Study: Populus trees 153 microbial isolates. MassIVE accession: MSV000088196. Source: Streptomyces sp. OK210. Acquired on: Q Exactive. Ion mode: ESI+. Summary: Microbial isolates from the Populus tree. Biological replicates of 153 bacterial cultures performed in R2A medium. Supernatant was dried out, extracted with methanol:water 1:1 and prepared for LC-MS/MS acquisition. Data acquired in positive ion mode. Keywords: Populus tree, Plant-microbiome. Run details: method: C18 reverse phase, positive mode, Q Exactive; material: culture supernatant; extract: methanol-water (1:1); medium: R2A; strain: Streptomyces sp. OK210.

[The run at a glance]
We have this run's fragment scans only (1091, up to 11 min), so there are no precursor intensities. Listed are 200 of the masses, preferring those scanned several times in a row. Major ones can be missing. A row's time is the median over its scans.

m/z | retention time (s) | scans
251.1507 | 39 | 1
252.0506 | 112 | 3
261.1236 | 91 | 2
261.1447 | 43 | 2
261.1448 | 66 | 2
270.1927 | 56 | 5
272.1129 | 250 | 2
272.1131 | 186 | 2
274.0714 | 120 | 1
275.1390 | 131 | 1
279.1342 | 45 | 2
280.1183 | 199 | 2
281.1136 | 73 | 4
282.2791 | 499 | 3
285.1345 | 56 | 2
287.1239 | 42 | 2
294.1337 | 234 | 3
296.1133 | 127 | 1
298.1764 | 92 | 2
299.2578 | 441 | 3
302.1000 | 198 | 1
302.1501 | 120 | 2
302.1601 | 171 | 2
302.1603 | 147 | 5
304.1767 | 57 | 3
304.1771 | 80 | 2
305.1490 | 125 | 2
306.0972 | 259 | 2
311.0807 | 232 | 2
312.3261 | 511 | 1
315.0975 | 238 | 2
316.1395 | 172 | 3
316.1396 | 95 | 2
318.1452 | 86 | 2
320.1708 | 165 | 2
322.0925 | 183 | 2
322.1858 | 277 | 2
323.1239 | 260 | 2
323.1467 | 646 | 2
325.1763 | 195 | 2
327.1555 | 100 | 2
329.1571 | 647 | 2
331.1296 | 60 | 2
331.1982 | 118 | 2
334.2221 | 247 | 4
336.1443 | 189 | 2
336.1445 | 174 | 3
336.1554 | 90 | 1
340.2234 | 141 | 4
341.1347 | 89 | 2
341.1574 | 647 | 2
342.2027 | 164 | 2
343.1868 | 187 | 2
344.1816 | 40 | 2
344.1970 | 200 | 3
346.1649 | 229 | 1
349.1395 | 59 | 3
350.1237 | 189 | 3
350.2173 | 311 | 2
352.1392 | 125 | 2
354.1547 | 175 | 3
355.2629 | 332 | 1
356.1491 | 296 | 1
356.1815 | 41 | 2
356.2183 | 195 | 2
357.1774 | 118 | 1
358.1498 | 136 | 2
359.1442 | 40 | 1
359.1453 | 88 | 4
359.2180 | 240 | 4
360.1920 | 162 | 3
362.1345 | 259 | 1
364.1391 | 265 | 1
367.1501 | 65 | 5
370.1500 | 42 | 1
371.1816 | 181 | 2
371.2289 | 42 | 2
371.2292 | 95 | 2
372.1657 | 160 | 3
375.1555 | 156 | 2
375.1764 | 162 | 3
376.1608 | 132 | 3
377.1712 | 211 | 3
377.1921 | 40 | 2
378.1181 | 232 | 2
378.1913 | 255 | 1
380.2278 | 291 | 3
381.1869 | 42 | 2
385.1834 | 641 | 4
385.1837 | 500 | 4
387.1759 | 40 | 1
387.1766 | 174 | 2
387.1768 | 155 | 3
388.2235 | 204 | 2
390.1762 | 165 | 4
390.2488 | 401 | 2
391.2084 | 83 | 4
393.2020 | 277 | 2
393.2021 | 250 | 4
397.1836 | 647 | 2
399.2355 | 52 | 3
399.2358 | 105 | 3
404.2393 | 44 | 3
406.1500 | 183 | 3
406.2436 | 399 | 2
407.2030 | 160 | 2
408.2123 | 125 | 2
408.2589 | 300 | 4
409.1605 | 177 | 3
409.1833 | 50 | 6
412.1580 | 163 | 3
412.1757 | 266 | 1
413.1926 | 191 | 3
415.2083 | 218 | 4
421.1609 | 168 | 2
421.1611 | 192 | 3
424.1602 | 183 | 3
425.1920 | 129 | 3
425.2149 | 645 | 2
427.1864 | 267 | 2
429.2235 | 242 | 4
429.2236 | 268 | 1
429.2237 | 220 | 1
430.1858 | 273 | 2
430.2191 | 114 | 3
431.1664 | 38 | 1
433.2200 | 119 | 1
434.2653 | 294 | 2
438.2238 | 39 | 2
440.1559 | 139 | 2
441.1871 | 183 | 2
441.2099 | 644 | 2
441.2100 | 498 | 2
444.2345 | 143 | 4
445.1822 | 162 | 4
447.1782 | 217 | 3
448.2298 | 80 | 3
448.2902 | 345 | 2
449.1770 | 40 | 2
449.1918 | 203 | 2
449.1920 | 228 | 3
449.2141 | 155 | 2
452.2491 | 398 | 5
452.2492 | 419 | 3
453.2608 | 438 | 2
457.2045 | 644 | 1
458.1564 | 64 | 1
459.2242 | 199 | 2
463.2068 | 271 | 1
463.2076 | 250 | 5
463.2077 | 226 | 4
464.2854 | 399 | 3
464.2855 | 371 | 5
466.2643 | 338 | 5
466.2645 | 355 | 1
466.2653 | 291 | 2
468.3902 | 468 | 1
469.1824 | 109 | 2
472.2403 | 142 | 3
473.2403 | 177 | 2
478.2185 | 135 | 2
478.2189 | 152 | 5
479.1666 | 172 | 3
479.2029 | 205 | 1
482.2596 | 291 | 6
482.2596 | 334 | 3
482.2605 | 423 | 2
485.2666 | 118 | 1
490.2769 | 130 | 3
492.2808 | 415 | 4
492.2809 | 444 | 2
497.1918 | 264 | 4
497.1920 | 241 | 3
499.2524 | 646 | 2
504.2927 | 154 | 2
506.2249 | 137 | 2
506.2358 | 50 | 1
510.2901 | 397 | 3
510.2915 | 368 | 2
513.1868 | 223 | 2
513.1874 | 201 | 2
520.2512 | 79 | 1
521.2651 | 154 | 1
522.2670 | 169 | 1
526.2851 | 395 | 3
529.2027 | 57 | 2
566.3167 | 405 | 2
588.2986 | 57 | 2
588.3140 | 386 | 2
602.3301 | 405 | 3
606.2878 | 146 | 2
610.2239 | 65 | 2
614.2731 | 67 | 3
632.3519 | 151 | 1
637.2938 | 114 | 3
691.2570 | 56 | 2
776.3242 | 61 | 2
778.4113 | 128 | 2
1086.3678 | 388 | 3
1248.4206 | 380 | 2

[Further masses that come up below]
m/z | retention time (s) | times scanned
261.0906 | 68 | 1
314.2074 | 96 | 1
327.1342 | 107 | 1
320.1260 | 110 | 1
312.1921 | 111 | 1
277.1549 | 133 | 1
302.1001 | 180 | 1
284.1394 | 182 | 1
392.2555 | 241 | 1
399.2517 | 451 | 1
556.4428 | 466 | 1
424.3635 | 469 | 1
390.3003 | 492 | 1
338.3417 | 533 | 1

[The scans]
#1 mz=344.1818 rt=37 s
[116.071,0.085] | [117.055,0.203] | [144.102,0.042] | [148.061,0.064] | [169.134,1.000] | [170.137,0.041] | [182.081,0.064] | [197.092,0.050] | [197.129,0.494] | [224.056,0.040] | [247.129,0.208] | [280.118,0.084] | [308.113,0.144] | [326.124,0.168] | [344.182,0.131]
[M+H]+ of C15H25N3O6; a weak lead is Pro-Val-Glu, CC(C)C(NC(=O)C1CCCN1)C(=O)NC(CCC(=O)O)C(=O)O or something close to it. Confidence 0.51.
Annotated peaks:
344.182 = C15H26N3O6+ (precursor)
280.118 = C14H18NO5+
247.129 = C10H19N2O5+ (loss of C5H7NO)
197.129 = C10H17N2O2+
197.092 = C9H13N2O3+
182.081 = C9H12NO3+
169.134 = C9H17N2O+
148.061 = C5H10NO4+
144.102 = C7H14NO2+
117.055 = C5H9O3+
116.071 = C5H10NO2+

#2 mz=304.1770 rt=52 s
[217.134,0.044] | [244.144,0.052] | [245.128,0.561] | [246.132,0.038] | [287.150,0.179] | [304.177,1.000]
[M+H]+ of C15H21N5O2; a weak lead is N=C(N)NCCCC1NC(=O)C(Cc2ccccc2)NC1=O or something close to it. Confidence 0.65.
Annotated peaks:
304.177 = C15H22N5O2+ (precursor)
287.150 = C15H19N4O2+ (loss of NH3)
245.128 = C14H17N2O2+ (loss of CH5N3)
244.144 = C14H18N3O+ (loss of CH4N2O)
217.134 = C13H17N2O+ (loss of C2H5N3O)

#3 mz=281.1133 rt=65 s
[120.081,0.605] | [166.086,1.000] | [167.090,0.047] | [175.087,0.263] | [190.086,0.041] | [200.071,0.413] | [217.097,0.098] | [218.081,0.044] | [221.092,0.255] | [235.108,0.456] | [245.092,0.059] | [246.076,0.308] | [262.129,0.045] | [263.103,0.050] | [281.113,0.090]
Neutral formula C13H16N2O5 ([M+H]+); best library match Asp-Phe, SMILES NC(CC(=O)O)C(=O)NC(Cc1ccccc1)C(=O)O. (Organic acids and derivatives > Carboxylic acids and derivatives).
Annotated peaks:
281.113 = C13H17N2O5+ (precursor)
263.103 = C13H15N2O4+ (loss of H2O)
246.076 = C13H12NO4+ (loss of H2O + NH3)
245.092 = C13H13N2O3+ (loss of 2 H2O)
235.108 = C12H15N2O3+ (loss of CH2O2)
221.092 = C11H13N2O3+ (loss of C2H4O2)
218.081 = C12H12NO3+ (loss of CH5NO2)
217.097 = C12H13N2O2+ (loss of CH2O2 + H2O)
200.071 = C12H10NO2+
190.086 = C11H12NO2+ (loss of C2H5NO3)
175.087 = C10H11N2O+
166.086 = C9H12NO2+
120.081 = C8H10N+ phenylalanine immonium

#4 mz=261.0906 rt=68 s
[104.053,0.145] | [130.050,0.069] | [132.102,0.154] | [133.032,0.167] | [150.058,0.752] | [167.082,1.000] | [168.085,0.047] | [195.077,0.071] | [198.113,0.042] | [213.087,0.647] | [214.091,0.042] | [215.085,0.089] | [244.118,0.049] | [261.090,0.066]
Level 2: PyroGlu-Met | C10H16N2O4S | [M+H]+ | CSCCC(NC(=O)C1CCC(=O)N1)C(=O)O.
Annotated peaks:
261.090 = C10H17N2O4S+ (precursor)
215.085 = C9H15N2O2S+ (loss of CH2O2)
213.087 = C9H13N2O4+ (loss of CH4S)
198.113 = C10H16NO3+ (loss of HNOS)
195.077 = C9H11N2O3+
167.082 = C8H11N2O2+ (loss of C2H6O2S)
150.058 = C5H12NO2S+
133.032 = C5H9O2S+
132.102 = C6H14NO2+
130.050 = C5H8NO3+
104.053 = C4H10NS+

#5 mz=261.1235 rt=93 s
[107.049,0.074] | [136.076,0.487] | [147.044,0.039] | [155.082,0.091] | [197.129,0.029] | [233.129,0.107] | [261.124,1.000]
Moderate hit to cyclo(tyrosyl-prolyl), O=C1C(Cc2ccc(O)cc2)N=C(O)C2CCCN12; C14H16N2O3 as [M+H]+. The formula is firmer than the structure. Compound class: Organic acids and derivatives > Carboxylic acids and derivatives.
Annotated peaks:
261.124 = C14H17N2O3+ (precursor)
233.129 = C13H17N2O2+ (loss of CO)
155.082 = C7H11N2O2+
147.044 = C9H7O2+
136.076 = C8H10NO+
107.049 = C7H7O+

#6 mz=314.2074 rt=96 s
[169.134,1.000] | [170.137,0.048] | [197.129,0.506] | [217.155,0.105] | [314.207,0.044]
[M+H]+ of C15H27N3O4; probably Pro-Val-Val, CC(C)C(NC(=O)C(NC(=O)C1CCCN1)C(C)C)C(=O)O or a near isomer. Confidence 0.79.
Annotated peaks:
314.207 = C15H28N3O4+ (precursor)
217.155 = C10H21N2O3+ (loss of C5H7NO)
197.129 = C10H17N2O2+
169.134 = C9H17N2O+

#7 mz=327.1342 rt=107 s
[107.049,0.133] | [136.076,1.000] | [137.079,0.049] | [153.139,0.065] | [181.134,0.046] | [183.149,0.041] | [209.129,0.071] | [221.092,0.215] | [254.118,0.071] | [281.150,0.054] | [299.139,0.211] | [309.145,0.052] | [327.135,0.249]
[M+H]+ of C18H18N2O4; a weak lead is O=C1NC(Cc2ccc(O)cc2)C(=O)NC1Cc1ccc(O)cc1 or something close to it. Confidence 0.67.
Annotated peaks:
327.135 = C18H19N2O4+ (precursor)
299.139 = C17H19N2O3+ (loss of CO)
254.118 = C16H16NO2+ (loss of C2H3NO2)
221.092 = C11H13N2O3+
136.076 = C8H10NO+
107.049 = C7H7O+

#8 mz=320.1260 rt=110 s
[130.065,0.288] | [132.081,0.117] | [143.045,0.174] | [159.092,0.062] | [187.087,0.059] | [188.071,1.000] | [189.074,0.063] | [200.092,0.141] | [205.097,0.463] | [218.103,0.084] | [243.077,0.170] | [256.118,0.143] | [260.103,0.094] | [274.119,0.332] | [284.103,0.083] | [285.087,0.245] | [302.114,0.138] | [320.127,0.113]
[M+H]+ of C15H17N3O5; a weak lead is aspartyltryptophan, NC(CC(=O)O)C(=O)NC(Cc1c[nH]c2ccccc12)C(=O)O or something close to it. Confidence 0.55. Likely class: Carboxylic acids and derivatives.
Annotated peaks:
320.127 = C15H18N3O5+ (precursor)
302.114 = C15H16N3O4+ (loss of H2O)
285.087 = C15H13N2O4+ (loss of H2O + NH3)
284.103 = C15H14N3O3+ (loss of 2 H2O)
274.119 = C14H16N3O3+ (loss of CH2O2)
260.103 = C13H14N3O3+ (loss of C2H4O2)
243.077 = C13H11N2O3+ (loss of C2H7NO2)
205.097 = C11H13N2O2+
200.092 = C9H14NO4+
188.071 = C11H10NO2+
187.087 = C11H11N2O+
159.092 = C10H11N2+
143.045 = C5H7N2O3+
132.081 = C9H10N+
130.065 = C9H8N+

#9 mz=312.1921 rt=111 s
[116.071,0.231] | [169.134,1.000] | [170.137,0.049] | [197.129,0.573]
[M+H]+ of C15H25N3O4; a weak lead is Pro-Val-Pro, CC(C)C(NC(=O)C1CCCN1)C(=O)N1CCCC1C(=O)O or something close to it. Confidence 0.52.
Annotated peaks:
197.129 = C10H17N2O2+
169.134 = C9H17N2O+
116.071 = C5H10NO2+
Possible structures for C15H25N3O4 [M+H]+ (probability):
Pro-Val-Pro, CC(C)C(NC(=O)C1CCCN1)C(=O)N1CCCC1C(=O)O (0.30)
Val-pro-pro, CC(C)C(N)C(=O)N1CCCC1C(=O)N1CCCC1C(=O)O (0.11)
not listed (0.59)

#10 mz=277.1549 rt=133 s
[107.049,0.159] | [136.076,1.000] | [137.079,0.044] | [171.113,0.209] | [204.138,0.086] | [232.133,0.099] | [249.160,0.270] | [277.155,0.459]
C15H20N2O3, [M+H]+: Cyclo(Tyr-Leu) or an isomer (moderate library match). CC(C)CC1NC(=O)C(Cc2ccc(O)cc2)NC1=O.
Annotated peaks:
277.155 = C15H21N2O3+ (precursor)
249.160 = C14H21N2O2+ (loss of CO)
232.133 = C14H18NO2+ (loss of CH3NO)
171.113 = C8H15N2O2+
136.076 = C8H10NO+
107.049 = C7H7O+

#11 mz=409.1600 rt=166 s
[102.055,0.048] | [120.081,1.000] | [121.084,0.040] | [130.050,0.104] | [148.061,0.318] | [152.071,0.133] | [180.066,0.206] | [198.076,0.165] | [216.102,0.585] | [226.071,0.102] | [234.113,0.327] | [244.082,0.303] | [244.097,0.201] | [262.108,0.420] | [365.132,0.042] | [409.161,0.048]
[M+H]+ of C19H24N2O8; a weak lead is O=C(O)CCCC(=O)NC(CCC(=O)O)C(=O)NC(Cc1ccccc1)C(=O)O or something close to it. Confidence 0.52. Likely class: Carboxylic acids and derivatives.
Annotated peaks:
409.161 = C19H25N2O8+ (precursor)
262.108 = C14H16NO4+
244.097 = C14H14NO3+
244.082 = C10H14NO6+
234.113 = C13H16NO3+
226.071 = C10H12NO5+
216.102 = C13H14NO2+
198.076 = C9H12NO4+
180.066 = C9H10NO3+
152.071 = C8H10NO2+
148.061 = C5H10NO4+
130.050 = C5H8NO3+
120.081 = C8H10N+
102.055 = C4H8NO2+
Possible structures for C19H24N2O8 [M+H]+ (probability):
O=C(O)CCCC(=O)NC(CCC(=O)O)C(=O)NC(Cc1ccccc1)C(=O)O (0.33)
not listed (0.67)

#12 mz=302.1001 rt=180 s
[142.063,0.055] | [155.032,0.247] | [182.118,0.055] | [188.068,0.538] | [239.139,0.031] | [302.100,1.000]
[M+Na]+ of C14H17NO5; a weak lead is 5-[[(1S)-1-carboxy-2-phenylethyl]amino]-5-oxopentanoic acid, O=C(O)CCCC(=O)NC(Cc1ccccc1)C(=O)O or something close to it. Confidence 0.50.
Annotated peaks:
302.100 = C14H17NNaO5+ (precursor)
188.068 = C9H11NNaO2+
182.118 = C10H16NO2+
155.032 = C5H8NaO4+
142.063 = C8H9NNa+

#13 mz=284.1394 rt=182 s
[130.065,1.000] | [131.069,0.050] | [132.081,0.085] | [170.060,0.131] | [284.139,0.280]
C16H17N3O2, seen as [M+H]+. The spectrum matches cyclo(L-Trp-L-Pro), O=C1NC(Cc2c[nH]c3ccccc23)C(=O)N2CCCC12 (MSI level 2). Class: Organic acids and derivatives > Carboxylic acids and derivatives.
Annotated peaks:
284.139 = C16H18N3O2+ (precursor)
170.060 = C11H8NO+
132.081 = C9H10N+
130.065 = C9H8N+ indolylmethyl (quinolinium)

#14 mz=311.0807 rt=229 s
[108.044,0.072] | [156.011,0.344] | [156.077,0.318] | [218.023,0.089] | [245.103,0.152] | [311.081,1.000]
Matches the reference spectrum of Sulfadimethoxine. Formula C12H14N4O4S, ion [M+H]+, structure c1(NS(=O)(=O)c2ccc(N)cc2)cc(OC)nc(OC)n1. Class: Benzene and substituted derivatives.
Annotated peaks:
311.081 = C12H15N4O4S+ (precursor)
245.103 = C12H13N4O2+ (loss of H2O2S)
218.023 = C6H8N3O4S+ (loss of C6H7N)
156.077 = C6H10N3O2+
156.011 = C6H6NO2S+
108.044 = C6H6NO+

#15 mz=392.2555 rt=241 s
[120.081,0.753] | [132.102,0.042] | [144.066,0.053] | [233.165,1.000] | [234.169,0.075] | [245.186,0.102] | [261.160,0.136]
[M+H]+ of C21H33N3O4; a weak lead is Phe-Leu-Leu, CC(C)CC(NC(=O)C(CC(C)C)NC(=O)C(N)Cc1ccccc1)C(=O)O or something close to it. Confidence 0.53. Likely class: Polypeptides.
Annotated peaks:
261.160 = C15H21N2O2+
245.186 = C12H25N2O3+
233.165 = C14H21N2O+
144.066 = C6H10NO3+
132.102 = C6H14NO2+
120.081 = C8H10N+
Possible structures for C21H33N3O4 [M+H]+ (probability):
Phe-Leu-Leu, CC(C)CC(NC(=O)C(CC(C)C)NC(=O)C(N)Cc1ccccc1)C(=O)O (0.34)
Phe-Leu-Ile, CCC(C)C(NC(=O)C(CC(C)C)NC(=O)C(N)Cc1ccccc1)C(=O)O (0.14)
Phe-Ile-Leu, CCC(C)C(NC(=O)C(N)Cc1ccccc1)C(=O)NC(CC(C)C)C(=O)O (0.08)
Phe-Ile-Ile, CCC(C)C(NC(=O)C(NC(=O)C(N)Cc1ccccc1)C(C)CC)C(=O)O (0.05)
not listed (0.39)

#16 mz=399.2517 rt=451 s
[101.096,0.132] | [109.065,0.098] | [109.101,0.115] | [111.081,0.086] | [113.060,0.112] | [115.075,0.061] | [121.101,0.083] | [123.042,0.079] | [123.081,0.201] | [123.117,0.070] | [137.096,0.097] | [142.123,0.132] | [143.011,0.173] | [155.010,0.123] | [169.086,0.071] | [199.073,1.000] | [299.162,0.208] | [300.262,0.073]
Likely Tri(butoxyethyl)phosphate, CCCCOCCOP(=O)(OCCOCCCC)OCCOCCCC (C18H39O7P, [M+H]+). Confidence 0.88. Likely class: Organic phosphoric acids and derivatives.
Annotated peaks:
299.162 = C12H28O6P+
199.073 = C6H16O5P+
169.086 = C9H13O3+
155.010 = C3H8O5P+
143.011 = C2H8O5P+
137.096 = C9H13O+
123.117 = C9H15+
123.081 = C8H11O+
121.101 = C9H13+
115.075 = C6H11O2+
113.060 = C6H9O2+
111.081 = C7H11O+
109.101 = C8H13+
109.065 = C7H9O+
101.096 = C6H13O+
Possible structures for C18H39O7P [M+H]+ (probability):
Tri(butoxyethyl)phosphate, CCCCOCCOP(=O)(OCCOCCCC)OCCOCCCC (0.88)
not listed (0.12)

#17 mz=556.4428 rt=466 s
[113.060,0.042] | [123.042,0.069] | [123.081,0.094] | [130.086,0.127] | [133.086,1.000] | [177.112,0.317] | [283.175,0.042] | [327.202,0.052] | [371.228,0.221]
[M+NH4]+ of C28H58O9; a weak lead is Octaethylene glycol monododecyl ether, CCCCCCCCCCCCOCCOCCOCCOCCOCCOCCOCCOCCO or something close to it. Confidence 0.65. Likely class: Organooxygen compounds.
Annotated peaks:
371.228 = C16H35O9+
327.202 = C14H31O8+
283.175 = C12H27O7+
177.112 = C8H17O4+
133.086 = C6H13O3+
123.081 = C8H11O+
113.060 = C6H9O2+

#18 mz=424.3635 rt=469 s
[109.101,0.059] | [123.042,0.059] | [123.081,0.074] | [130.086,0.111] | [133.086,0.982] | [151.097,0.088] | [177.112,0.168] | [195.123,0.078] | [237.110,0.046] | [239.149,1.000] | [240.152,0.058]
[M+NH4]+ of C22H46O6; probably Laureth-5, CCCCCCCCCCCCOCCOCCOCCOCCOCCO or a near isomer. Confidence 0.78.
Annotated peaks:
239.149 = C10H23O6+
195.123 = C8H19O5+
151.097 = C6H15O4+
123.081 = C8H11O+
109.101 = C8H13+
Possible structures for C22H46O6 [M+NH4]+ (probability):
Laureth-5, CCCCCCCCCCCCOCCOCCOCCOCCOCCO (0.43)
CCCCCCCCCCC(C)OCCOCCOCCOCCOCCO (0.17)
CCCCCCCCCC(CC)OCCOCCOCCOCCOCCO (0.04)
CCCCCCCC(CCCC)OCCOCCOCCOCCOCCO (0.03)
not listed (0.33)

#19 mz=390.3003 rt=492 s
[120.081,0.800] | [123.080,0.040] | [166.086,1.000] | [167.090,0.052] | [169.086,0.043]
[M+H]+ of C24H39NO3; probably Phe-C15:0, CCCCCCCCCCCCCCC(=O)NC(Cc1ccccc1)C(=O)O or a near isomer. Confidence 0.84. Likely class: Carboxylic acids and derivatives.
Annotated peaks:
169.086 = C9H13O3+
166.086 = C9H12NO2+
123.080 = C8H11O+
120.081 = C8H10N+

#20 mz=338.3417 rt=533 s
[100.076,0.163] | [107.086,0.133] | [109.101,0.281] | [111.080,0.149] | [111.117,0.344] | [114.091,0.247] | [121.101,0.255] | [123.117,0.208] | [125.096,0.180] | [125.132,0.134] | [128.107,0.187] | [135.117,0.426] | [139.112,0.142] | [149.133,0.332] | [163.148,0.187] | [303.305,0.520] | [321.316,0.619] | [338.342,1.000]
C22H43NO, seen as [M+H]+: FA 22:1 amide. Belongs to fatty acid amide.
Annotated peaks:
338.342 = C22H44NO+ (precursor)
321.316 = C22H41O+ (loss of NH3)
303.305 = C22H39+ (loss of H2O + NH3)
163.148 = C12H19+
149.133 = C11H17+
139.112 = C9H15O+
135.117 = C10H15+
128.107 = C7H14NO+
125.132 = C9H17+
123.117 = C9H15+
121.101 = C9H13+
114.091 = C6H12NO+
111.117 = C8H15+
109.101 = C8H13+

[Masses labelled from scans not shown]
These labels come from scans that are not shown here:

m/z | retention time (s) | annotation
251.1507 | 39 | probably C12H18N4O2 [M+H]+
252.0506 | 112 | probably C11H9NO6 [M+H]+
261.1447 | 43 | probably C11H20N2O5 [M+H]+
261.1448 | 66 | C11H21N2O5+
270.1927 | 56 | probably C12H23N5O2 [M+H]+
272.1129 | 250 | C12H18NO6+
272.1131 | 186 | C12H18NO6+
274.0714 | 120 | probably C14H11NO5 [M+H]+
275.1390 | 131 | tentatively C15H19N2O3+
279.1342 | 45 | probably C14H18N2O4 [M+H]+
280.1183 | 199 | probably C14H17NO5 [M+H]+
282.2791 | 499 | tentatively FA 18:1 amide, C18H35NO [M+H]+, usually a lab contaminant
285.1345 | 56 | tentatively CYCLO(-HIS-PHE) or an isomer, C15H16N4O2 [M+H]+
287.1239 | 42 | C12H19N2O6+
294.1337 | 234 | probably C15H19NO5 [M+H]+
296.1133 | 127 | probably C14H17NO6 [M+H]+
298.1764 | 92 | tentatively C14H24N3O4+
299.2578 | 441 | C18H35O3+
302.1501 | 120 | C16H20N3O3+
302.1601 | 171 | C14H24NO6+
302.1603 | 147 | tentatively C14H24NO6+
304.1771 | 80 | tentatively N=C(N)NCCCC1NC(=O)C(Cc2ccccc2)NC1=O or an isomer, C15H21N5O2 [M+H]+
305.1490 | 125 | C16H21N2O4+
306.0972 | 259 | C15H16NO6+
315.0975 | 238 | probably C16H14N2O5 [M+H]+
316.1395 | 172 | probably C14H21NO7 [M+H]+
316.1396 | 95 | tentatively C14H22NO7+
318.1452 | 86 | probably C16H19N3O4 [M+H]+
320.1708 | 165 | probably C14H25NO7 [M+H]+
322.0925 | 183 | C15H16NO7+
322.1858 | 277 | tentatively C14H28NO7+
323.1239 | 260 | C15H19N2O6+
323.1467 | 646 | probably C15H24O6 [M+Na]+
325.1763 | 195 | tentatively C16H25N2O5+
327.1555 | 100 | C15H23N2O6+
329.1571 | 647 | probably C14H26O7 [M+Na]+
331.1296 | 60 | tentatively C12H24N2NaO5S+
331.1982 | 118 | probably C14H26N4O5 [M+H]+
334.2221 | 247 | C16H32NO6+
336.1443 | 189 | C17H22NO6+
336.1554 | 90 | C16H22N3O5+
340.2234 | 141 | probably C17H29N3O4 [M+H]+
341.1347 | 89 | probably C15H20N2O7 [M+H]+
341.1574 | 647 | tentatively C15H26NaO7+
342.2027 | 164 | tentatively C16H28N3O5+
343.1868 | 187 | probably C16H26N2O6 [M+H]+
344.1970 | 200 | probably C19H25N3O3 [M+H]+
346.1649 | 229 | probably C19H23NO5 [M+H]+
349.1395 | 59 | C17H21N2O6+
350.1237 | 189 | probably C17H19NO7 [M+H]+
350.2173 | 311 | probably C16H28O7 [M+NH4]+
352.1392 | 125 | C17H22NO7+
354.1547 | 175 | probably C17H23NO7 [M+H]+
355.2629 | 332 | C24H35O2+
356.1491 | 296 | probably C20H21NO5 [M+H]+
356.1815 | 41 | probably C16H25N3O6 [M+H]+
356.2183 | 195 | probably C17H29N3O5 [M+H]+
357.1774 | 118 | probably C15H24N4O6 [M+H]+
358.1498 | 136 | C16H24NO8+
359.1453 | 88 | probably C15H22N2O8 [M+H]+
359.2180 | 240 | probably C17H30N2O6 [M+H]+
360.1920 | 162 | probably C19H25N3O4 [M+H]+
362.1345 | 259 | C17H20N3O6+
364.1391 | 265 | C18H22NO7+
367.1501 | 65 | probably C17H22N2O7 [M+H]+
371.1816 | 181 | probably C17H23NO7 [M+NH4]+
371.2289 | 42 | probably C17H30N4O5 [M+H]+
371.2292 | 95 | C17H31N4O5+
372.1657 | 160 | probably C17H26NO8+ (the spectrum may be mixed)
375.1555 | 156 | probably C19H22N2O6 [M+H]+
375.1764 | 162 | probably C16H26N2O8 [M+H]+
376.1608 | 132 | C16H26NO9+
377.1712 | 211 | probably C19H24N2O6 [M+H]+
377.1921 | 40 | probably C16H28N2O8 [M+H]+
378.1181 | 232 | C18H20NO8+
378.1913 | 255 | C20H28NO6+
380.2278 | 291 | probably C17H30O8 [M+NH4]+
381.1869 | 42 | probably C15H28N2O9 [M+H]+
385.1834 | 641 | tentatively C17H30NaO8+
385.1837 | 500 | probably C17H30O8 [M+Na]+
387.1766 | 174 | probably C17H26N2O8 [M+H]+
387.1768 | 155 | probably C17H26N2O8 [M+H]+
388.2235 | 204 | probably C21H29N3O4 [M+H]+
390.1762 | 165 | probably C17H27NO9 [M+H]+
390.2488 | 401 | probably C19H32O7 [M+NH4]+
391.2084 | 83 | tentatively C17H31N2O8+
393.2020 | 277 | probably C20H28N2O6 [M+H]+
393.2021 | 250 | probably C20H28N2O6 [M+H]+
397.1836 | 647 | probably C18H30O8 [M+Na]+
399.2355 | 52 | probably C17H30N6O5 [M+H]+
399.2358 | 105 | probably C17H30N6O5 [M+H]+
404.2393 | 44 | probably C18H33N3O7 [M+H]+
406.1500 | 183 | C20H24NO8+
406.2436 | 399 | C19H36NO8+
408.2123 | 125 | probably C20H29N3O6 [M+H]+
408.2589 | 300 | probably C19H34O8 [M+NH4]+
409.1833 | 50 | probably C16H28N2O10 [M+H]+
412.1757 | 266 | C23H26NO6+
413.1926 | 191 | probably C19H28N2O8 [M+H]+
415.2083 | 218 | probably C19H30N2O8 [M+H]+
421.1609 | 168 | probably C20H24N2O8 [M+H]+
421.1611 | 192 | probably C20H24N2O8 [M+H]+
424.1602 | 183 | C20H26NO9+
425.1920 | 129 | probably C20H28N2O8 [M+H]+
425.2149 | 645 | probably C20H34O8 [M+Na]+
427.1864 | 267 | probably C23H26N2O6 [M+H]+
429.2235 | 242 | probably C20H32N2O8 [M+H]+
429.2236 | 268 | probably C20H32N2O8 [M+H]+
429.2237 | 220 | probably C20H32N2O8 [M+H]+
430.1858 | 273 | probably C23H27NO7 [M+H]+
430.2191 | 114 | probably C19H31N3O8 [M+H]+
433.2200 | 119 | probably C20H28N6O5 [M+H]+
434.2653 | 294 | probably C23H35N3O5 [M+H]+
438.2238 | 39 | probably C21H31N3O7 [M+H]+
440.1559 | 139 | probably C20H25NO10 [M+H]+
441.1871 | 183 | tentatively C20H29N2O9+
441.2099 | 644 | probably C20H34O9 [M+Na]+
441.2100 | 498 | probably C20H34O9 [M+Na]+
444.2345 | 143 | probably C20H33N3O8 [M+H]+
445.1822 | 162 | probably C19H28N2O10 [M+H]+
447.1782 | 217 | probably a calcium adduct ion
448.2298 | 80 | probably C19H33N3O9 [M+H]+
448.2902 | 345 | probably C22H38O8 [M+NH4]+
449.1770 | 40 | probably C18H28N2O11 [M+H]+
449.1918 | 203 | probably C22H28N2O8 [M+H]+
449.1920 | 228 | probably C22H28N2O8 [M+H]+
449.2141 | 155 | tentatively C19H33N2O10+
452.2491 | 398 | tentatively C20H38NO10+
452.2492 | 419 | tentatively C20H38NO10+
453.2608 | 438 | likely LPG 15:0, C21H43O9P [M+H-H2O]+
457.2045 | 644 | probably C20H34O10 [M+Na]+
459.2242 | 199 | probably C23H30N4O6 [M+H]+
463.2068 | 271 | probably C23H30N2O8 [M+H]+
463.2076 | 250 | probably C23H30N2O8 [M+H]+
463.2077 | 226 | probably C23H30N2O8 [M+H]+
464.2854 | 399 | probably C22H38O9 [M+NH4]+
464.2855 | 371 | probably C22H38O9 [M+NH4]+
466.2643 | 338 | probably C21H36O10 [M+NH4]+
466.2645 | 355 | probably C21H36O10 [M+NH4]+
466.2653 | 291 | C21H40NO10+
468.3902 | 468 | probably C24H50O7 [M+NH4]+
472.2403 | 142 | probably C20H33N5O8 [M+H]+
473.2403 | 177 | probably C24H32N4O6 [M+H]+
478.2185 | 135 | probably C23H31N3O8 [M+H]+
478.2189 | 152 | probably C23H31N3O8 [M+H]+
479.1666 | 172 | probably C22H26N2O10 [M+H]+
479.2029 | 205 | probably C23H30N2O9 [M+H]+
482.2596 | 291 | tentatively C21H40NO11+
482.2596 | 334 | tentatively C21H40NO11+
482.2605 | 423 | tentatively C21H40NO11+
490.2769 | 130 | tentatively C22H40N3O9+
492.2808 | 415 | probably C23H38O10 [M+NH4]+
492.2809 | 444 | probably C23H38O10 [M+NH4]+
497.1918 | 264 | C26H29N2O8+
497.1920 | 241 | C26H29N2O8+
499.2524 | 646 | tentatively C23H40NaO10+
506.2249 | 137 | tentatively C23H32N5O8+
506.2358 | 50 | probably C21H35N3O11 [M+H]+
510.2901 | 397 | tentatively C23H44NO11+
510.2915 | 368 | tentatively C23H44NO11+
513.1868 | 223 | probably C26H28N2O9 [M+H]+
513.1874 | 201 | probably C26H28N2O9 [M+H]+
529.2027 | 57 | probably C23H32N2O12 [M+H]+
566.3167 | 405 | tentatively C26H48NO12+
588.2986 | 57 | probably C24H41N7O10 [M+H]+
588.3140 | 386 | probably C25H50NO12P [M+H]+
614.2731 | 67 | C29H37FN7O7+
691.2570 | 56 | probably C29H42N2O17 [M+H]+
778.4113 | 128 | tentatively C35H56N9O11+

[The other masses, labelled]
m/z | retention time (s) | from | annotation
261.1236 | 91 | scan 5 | tentatively cyclo(tyrosyl-prolyl) or an isomer, C14H16N2O3 [M+H]+
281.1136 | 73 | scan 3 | putatively Asp-Phe, C13H16N2O5 [M+H]+
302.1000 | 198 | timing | probably [M+Na]+ of the molecule that gives 280.1183 (C14H17NO5)
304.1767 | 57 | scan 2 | tentatively N=C(N)NCCCC1NC(=O)C(Cc2ccccc2)NC1=O or an isomer, C15H21N5O2 [M+H]+
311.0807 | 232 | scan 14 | putatively Sulfadimethoxine, C12H14N4O4S [M+H]+, often an added standard
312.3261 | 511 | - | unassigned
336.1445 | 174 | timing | probably [M+H-H2O]+ of the molecule that gives 354.1547 (C17H23NO7)
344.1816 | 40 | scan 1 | tentatively Pro-Val-Glu or an isomer, C15H25N3O6 [M+H]+
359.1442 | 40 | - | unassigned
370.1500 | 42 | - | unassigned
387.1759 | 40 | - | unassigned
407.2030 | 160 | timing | probably [M+NH4]+ of the molecule that gives 390.1762 (C17H27NO9)
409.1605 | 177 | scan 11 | tentatively O=C(O)CCCC(=O)NC(CCC(=O)O)C(=O)NC(Cc1ccccc1)C(=O)O or an isomer, C19H24N2O8 [M+H]+
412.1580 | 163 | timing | probably [M+Na]+ of the molecule that gives 390.1762 (C17H27NO9)
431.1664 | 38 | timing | probably [M+H-H2O]+ of the molecule that gives 449.1770 (C18H28N2O11)
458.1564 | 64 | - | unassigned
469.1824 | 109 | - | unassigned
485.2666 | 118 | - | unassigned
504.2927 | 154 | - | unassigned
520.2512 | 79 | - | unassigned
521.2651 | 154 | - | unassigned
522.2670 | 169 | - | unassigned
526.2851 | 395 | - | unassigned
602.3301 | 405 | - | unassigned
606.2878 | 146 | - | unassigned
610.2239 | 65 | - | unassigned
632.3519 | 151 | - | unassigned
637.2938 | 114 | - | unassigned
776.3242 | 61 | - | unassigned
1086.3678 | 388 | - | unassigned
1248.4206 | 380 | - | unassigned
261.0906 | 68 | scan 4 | putatively PyroGlu-Met, C10H16N2O4S [M+H]+
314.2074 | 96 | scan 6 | likely Pro-Val-Val or an isomer, C15H27N3O4 [M+H]+
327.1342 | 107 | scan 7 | tentatively O=C1NC(Cc2ccc(O)cc2)C(=O)NC1Cc1ccc(O)cc1 or an isomer, C18H18N2O4 [M+H]+
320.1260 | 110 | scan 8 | tentatively aspartyltryptophan or an isomer, C15H17N3O5 [M+H]+
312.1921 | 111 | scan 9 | tentatively Pro-Val-Pro or an isomer, C15H25N3O4 [M+H]+
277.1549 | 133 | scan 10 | tentatively Cyclo(Tyr-Leu) or an isomer, C15H20N2O3 [M+H]+
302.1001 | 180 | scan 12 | tentatively 5-[[(1S)-1-carboxy-2-phenylethyl]amino]-5-oxopentanoic acid or an isomer, C14H17NO5 [M+Na]+
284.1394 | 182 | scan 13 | putatively cyclo(L-Trp-L-Pro), C16H17N3O2 [M+H]+
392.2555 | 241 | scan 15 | tentatively Phe-Leu-Leu or an isomer, C21H33N3O4 [M+H]+
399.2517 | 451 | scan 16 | likely Tri(butoxyethyl)phosphate, C18H39O7P [M+H]+, usually a lab contaminant
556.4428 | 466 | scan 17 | tentatively Octaethylene glycol monododecyl ether or an isomer, C28H58O9 [M+NH4]+, usually a lab contaminant
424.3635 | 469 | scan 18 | likely Laureth-5 or an isomer, C22H46O6 [M+NH4]+, usually a lab contaminant
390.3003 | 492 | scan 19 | likely Phe-C15:0 or an isomer, C24H39NO3 [M+H]+
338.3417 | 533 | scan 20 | putatively FA 22:1 amide, C22H43NO [M+H]+, usually a lab contaminant

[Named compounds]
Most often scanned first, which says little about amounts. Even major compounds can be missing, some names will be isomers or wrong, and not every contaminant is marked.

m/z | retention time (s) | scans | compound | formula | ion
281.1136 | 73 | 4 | putatively Asp-Phe | C13H16N2O5 | [M+H]+
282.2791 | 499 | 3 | tentatively FA 18:1 amide, usually a lab contaminant | C18H35NO | [M+H]+
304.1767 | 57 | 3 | tentatively N=C(N)NCCCC1NC(=O)C(Cc2ccccc2)NC1=O or an isomer | C15H21N5O2 | [M+H]+
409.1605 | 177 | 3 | tentatively O=C(O)CCCC(=O)NC(CCC(=O)O)C(=O)NC(Cc1ccccc1)C(=O)O or an isomer | C19H24N2O8 | [M+H]+
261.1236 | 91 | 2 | tentatively cyclo(tyrosyl-prolyl) or an isomer | C14H16N2O3 | [M+H]+
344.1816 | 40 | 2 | tentatively Pro-Val-Glu or an isomer | C15H25N3O6 | [M+H]+
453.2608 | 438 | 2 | likely LPG 15:0 | C21H43O9P | [M+H-H2O]+
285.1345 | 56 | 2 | tentatively CYCLO(-HIS-PHE) or an isomer | C15H16N4O2 | [M+H]+
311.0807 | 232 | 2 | putatively Sulfadimethoxine, often an added standard | C12H14N4O4S | [M+H]+
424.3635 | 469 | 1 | likely Laureth-5 or an isomer, usually a lab contaminant | C22H46O6 | [M+NH4]+
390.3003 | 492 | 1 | likely Phe-C15:0 or an isomer | C24H39NO3 | [M+H]+
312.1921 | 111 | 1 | tentatively Pro-Val-Pro or an isomer | C15H25N3O4 | [M+H]+
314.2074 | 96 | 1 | likely Pro-Val-Val or an isomer | C15H27N3O4 | [M+H]+
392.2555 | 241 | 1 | tentatively Phe-Leu-Leu or an isomer | C21H33N3O4 | [M+H]+
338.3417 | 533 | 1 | putatively FA 22:1 amide, usually a lab contaminant | C22H43NO | [M+H]+
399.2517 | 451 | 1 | likely Tri(butoxyethyl)phosphate, usually a lab contaminant | C18H39O7P | [M+H]+
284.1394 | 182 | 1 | putatively cyclo(L-Trp-L-Pro) | C16H17N3O2 | [M+H]+
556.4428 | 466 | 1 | tentatively Octaethylene glycol monododecyl ether or an isomer, usually a lab contaminant | C28H58O9 | [M+NH4]+
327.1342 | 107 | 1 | tentatively O=C1NC(Cc2ccc(O)cc2)C(=O)NC1Cc1ccc(O)cc1 or an isomer | C18H18N2O4 | [M+H]+
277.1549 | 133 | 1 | tentatively Cyclo(Tyr-Leu) or an isomer | C15H20N2O3 | [M+H]+
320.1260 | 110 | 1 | tentatively aspartyltryptophan or an isomer | C15H17N3O5 | [M+H]+
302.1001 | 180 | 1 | tentatively 5-[[(1S)-1-carboxy-2-phenylethyl]amino]-5-oxopentanoic acid or an isomer | C14H17NO5 | [M+Na]+
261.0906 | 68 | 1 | putatively PyroGlu-Met | C10H16N2O4S | [M+H]+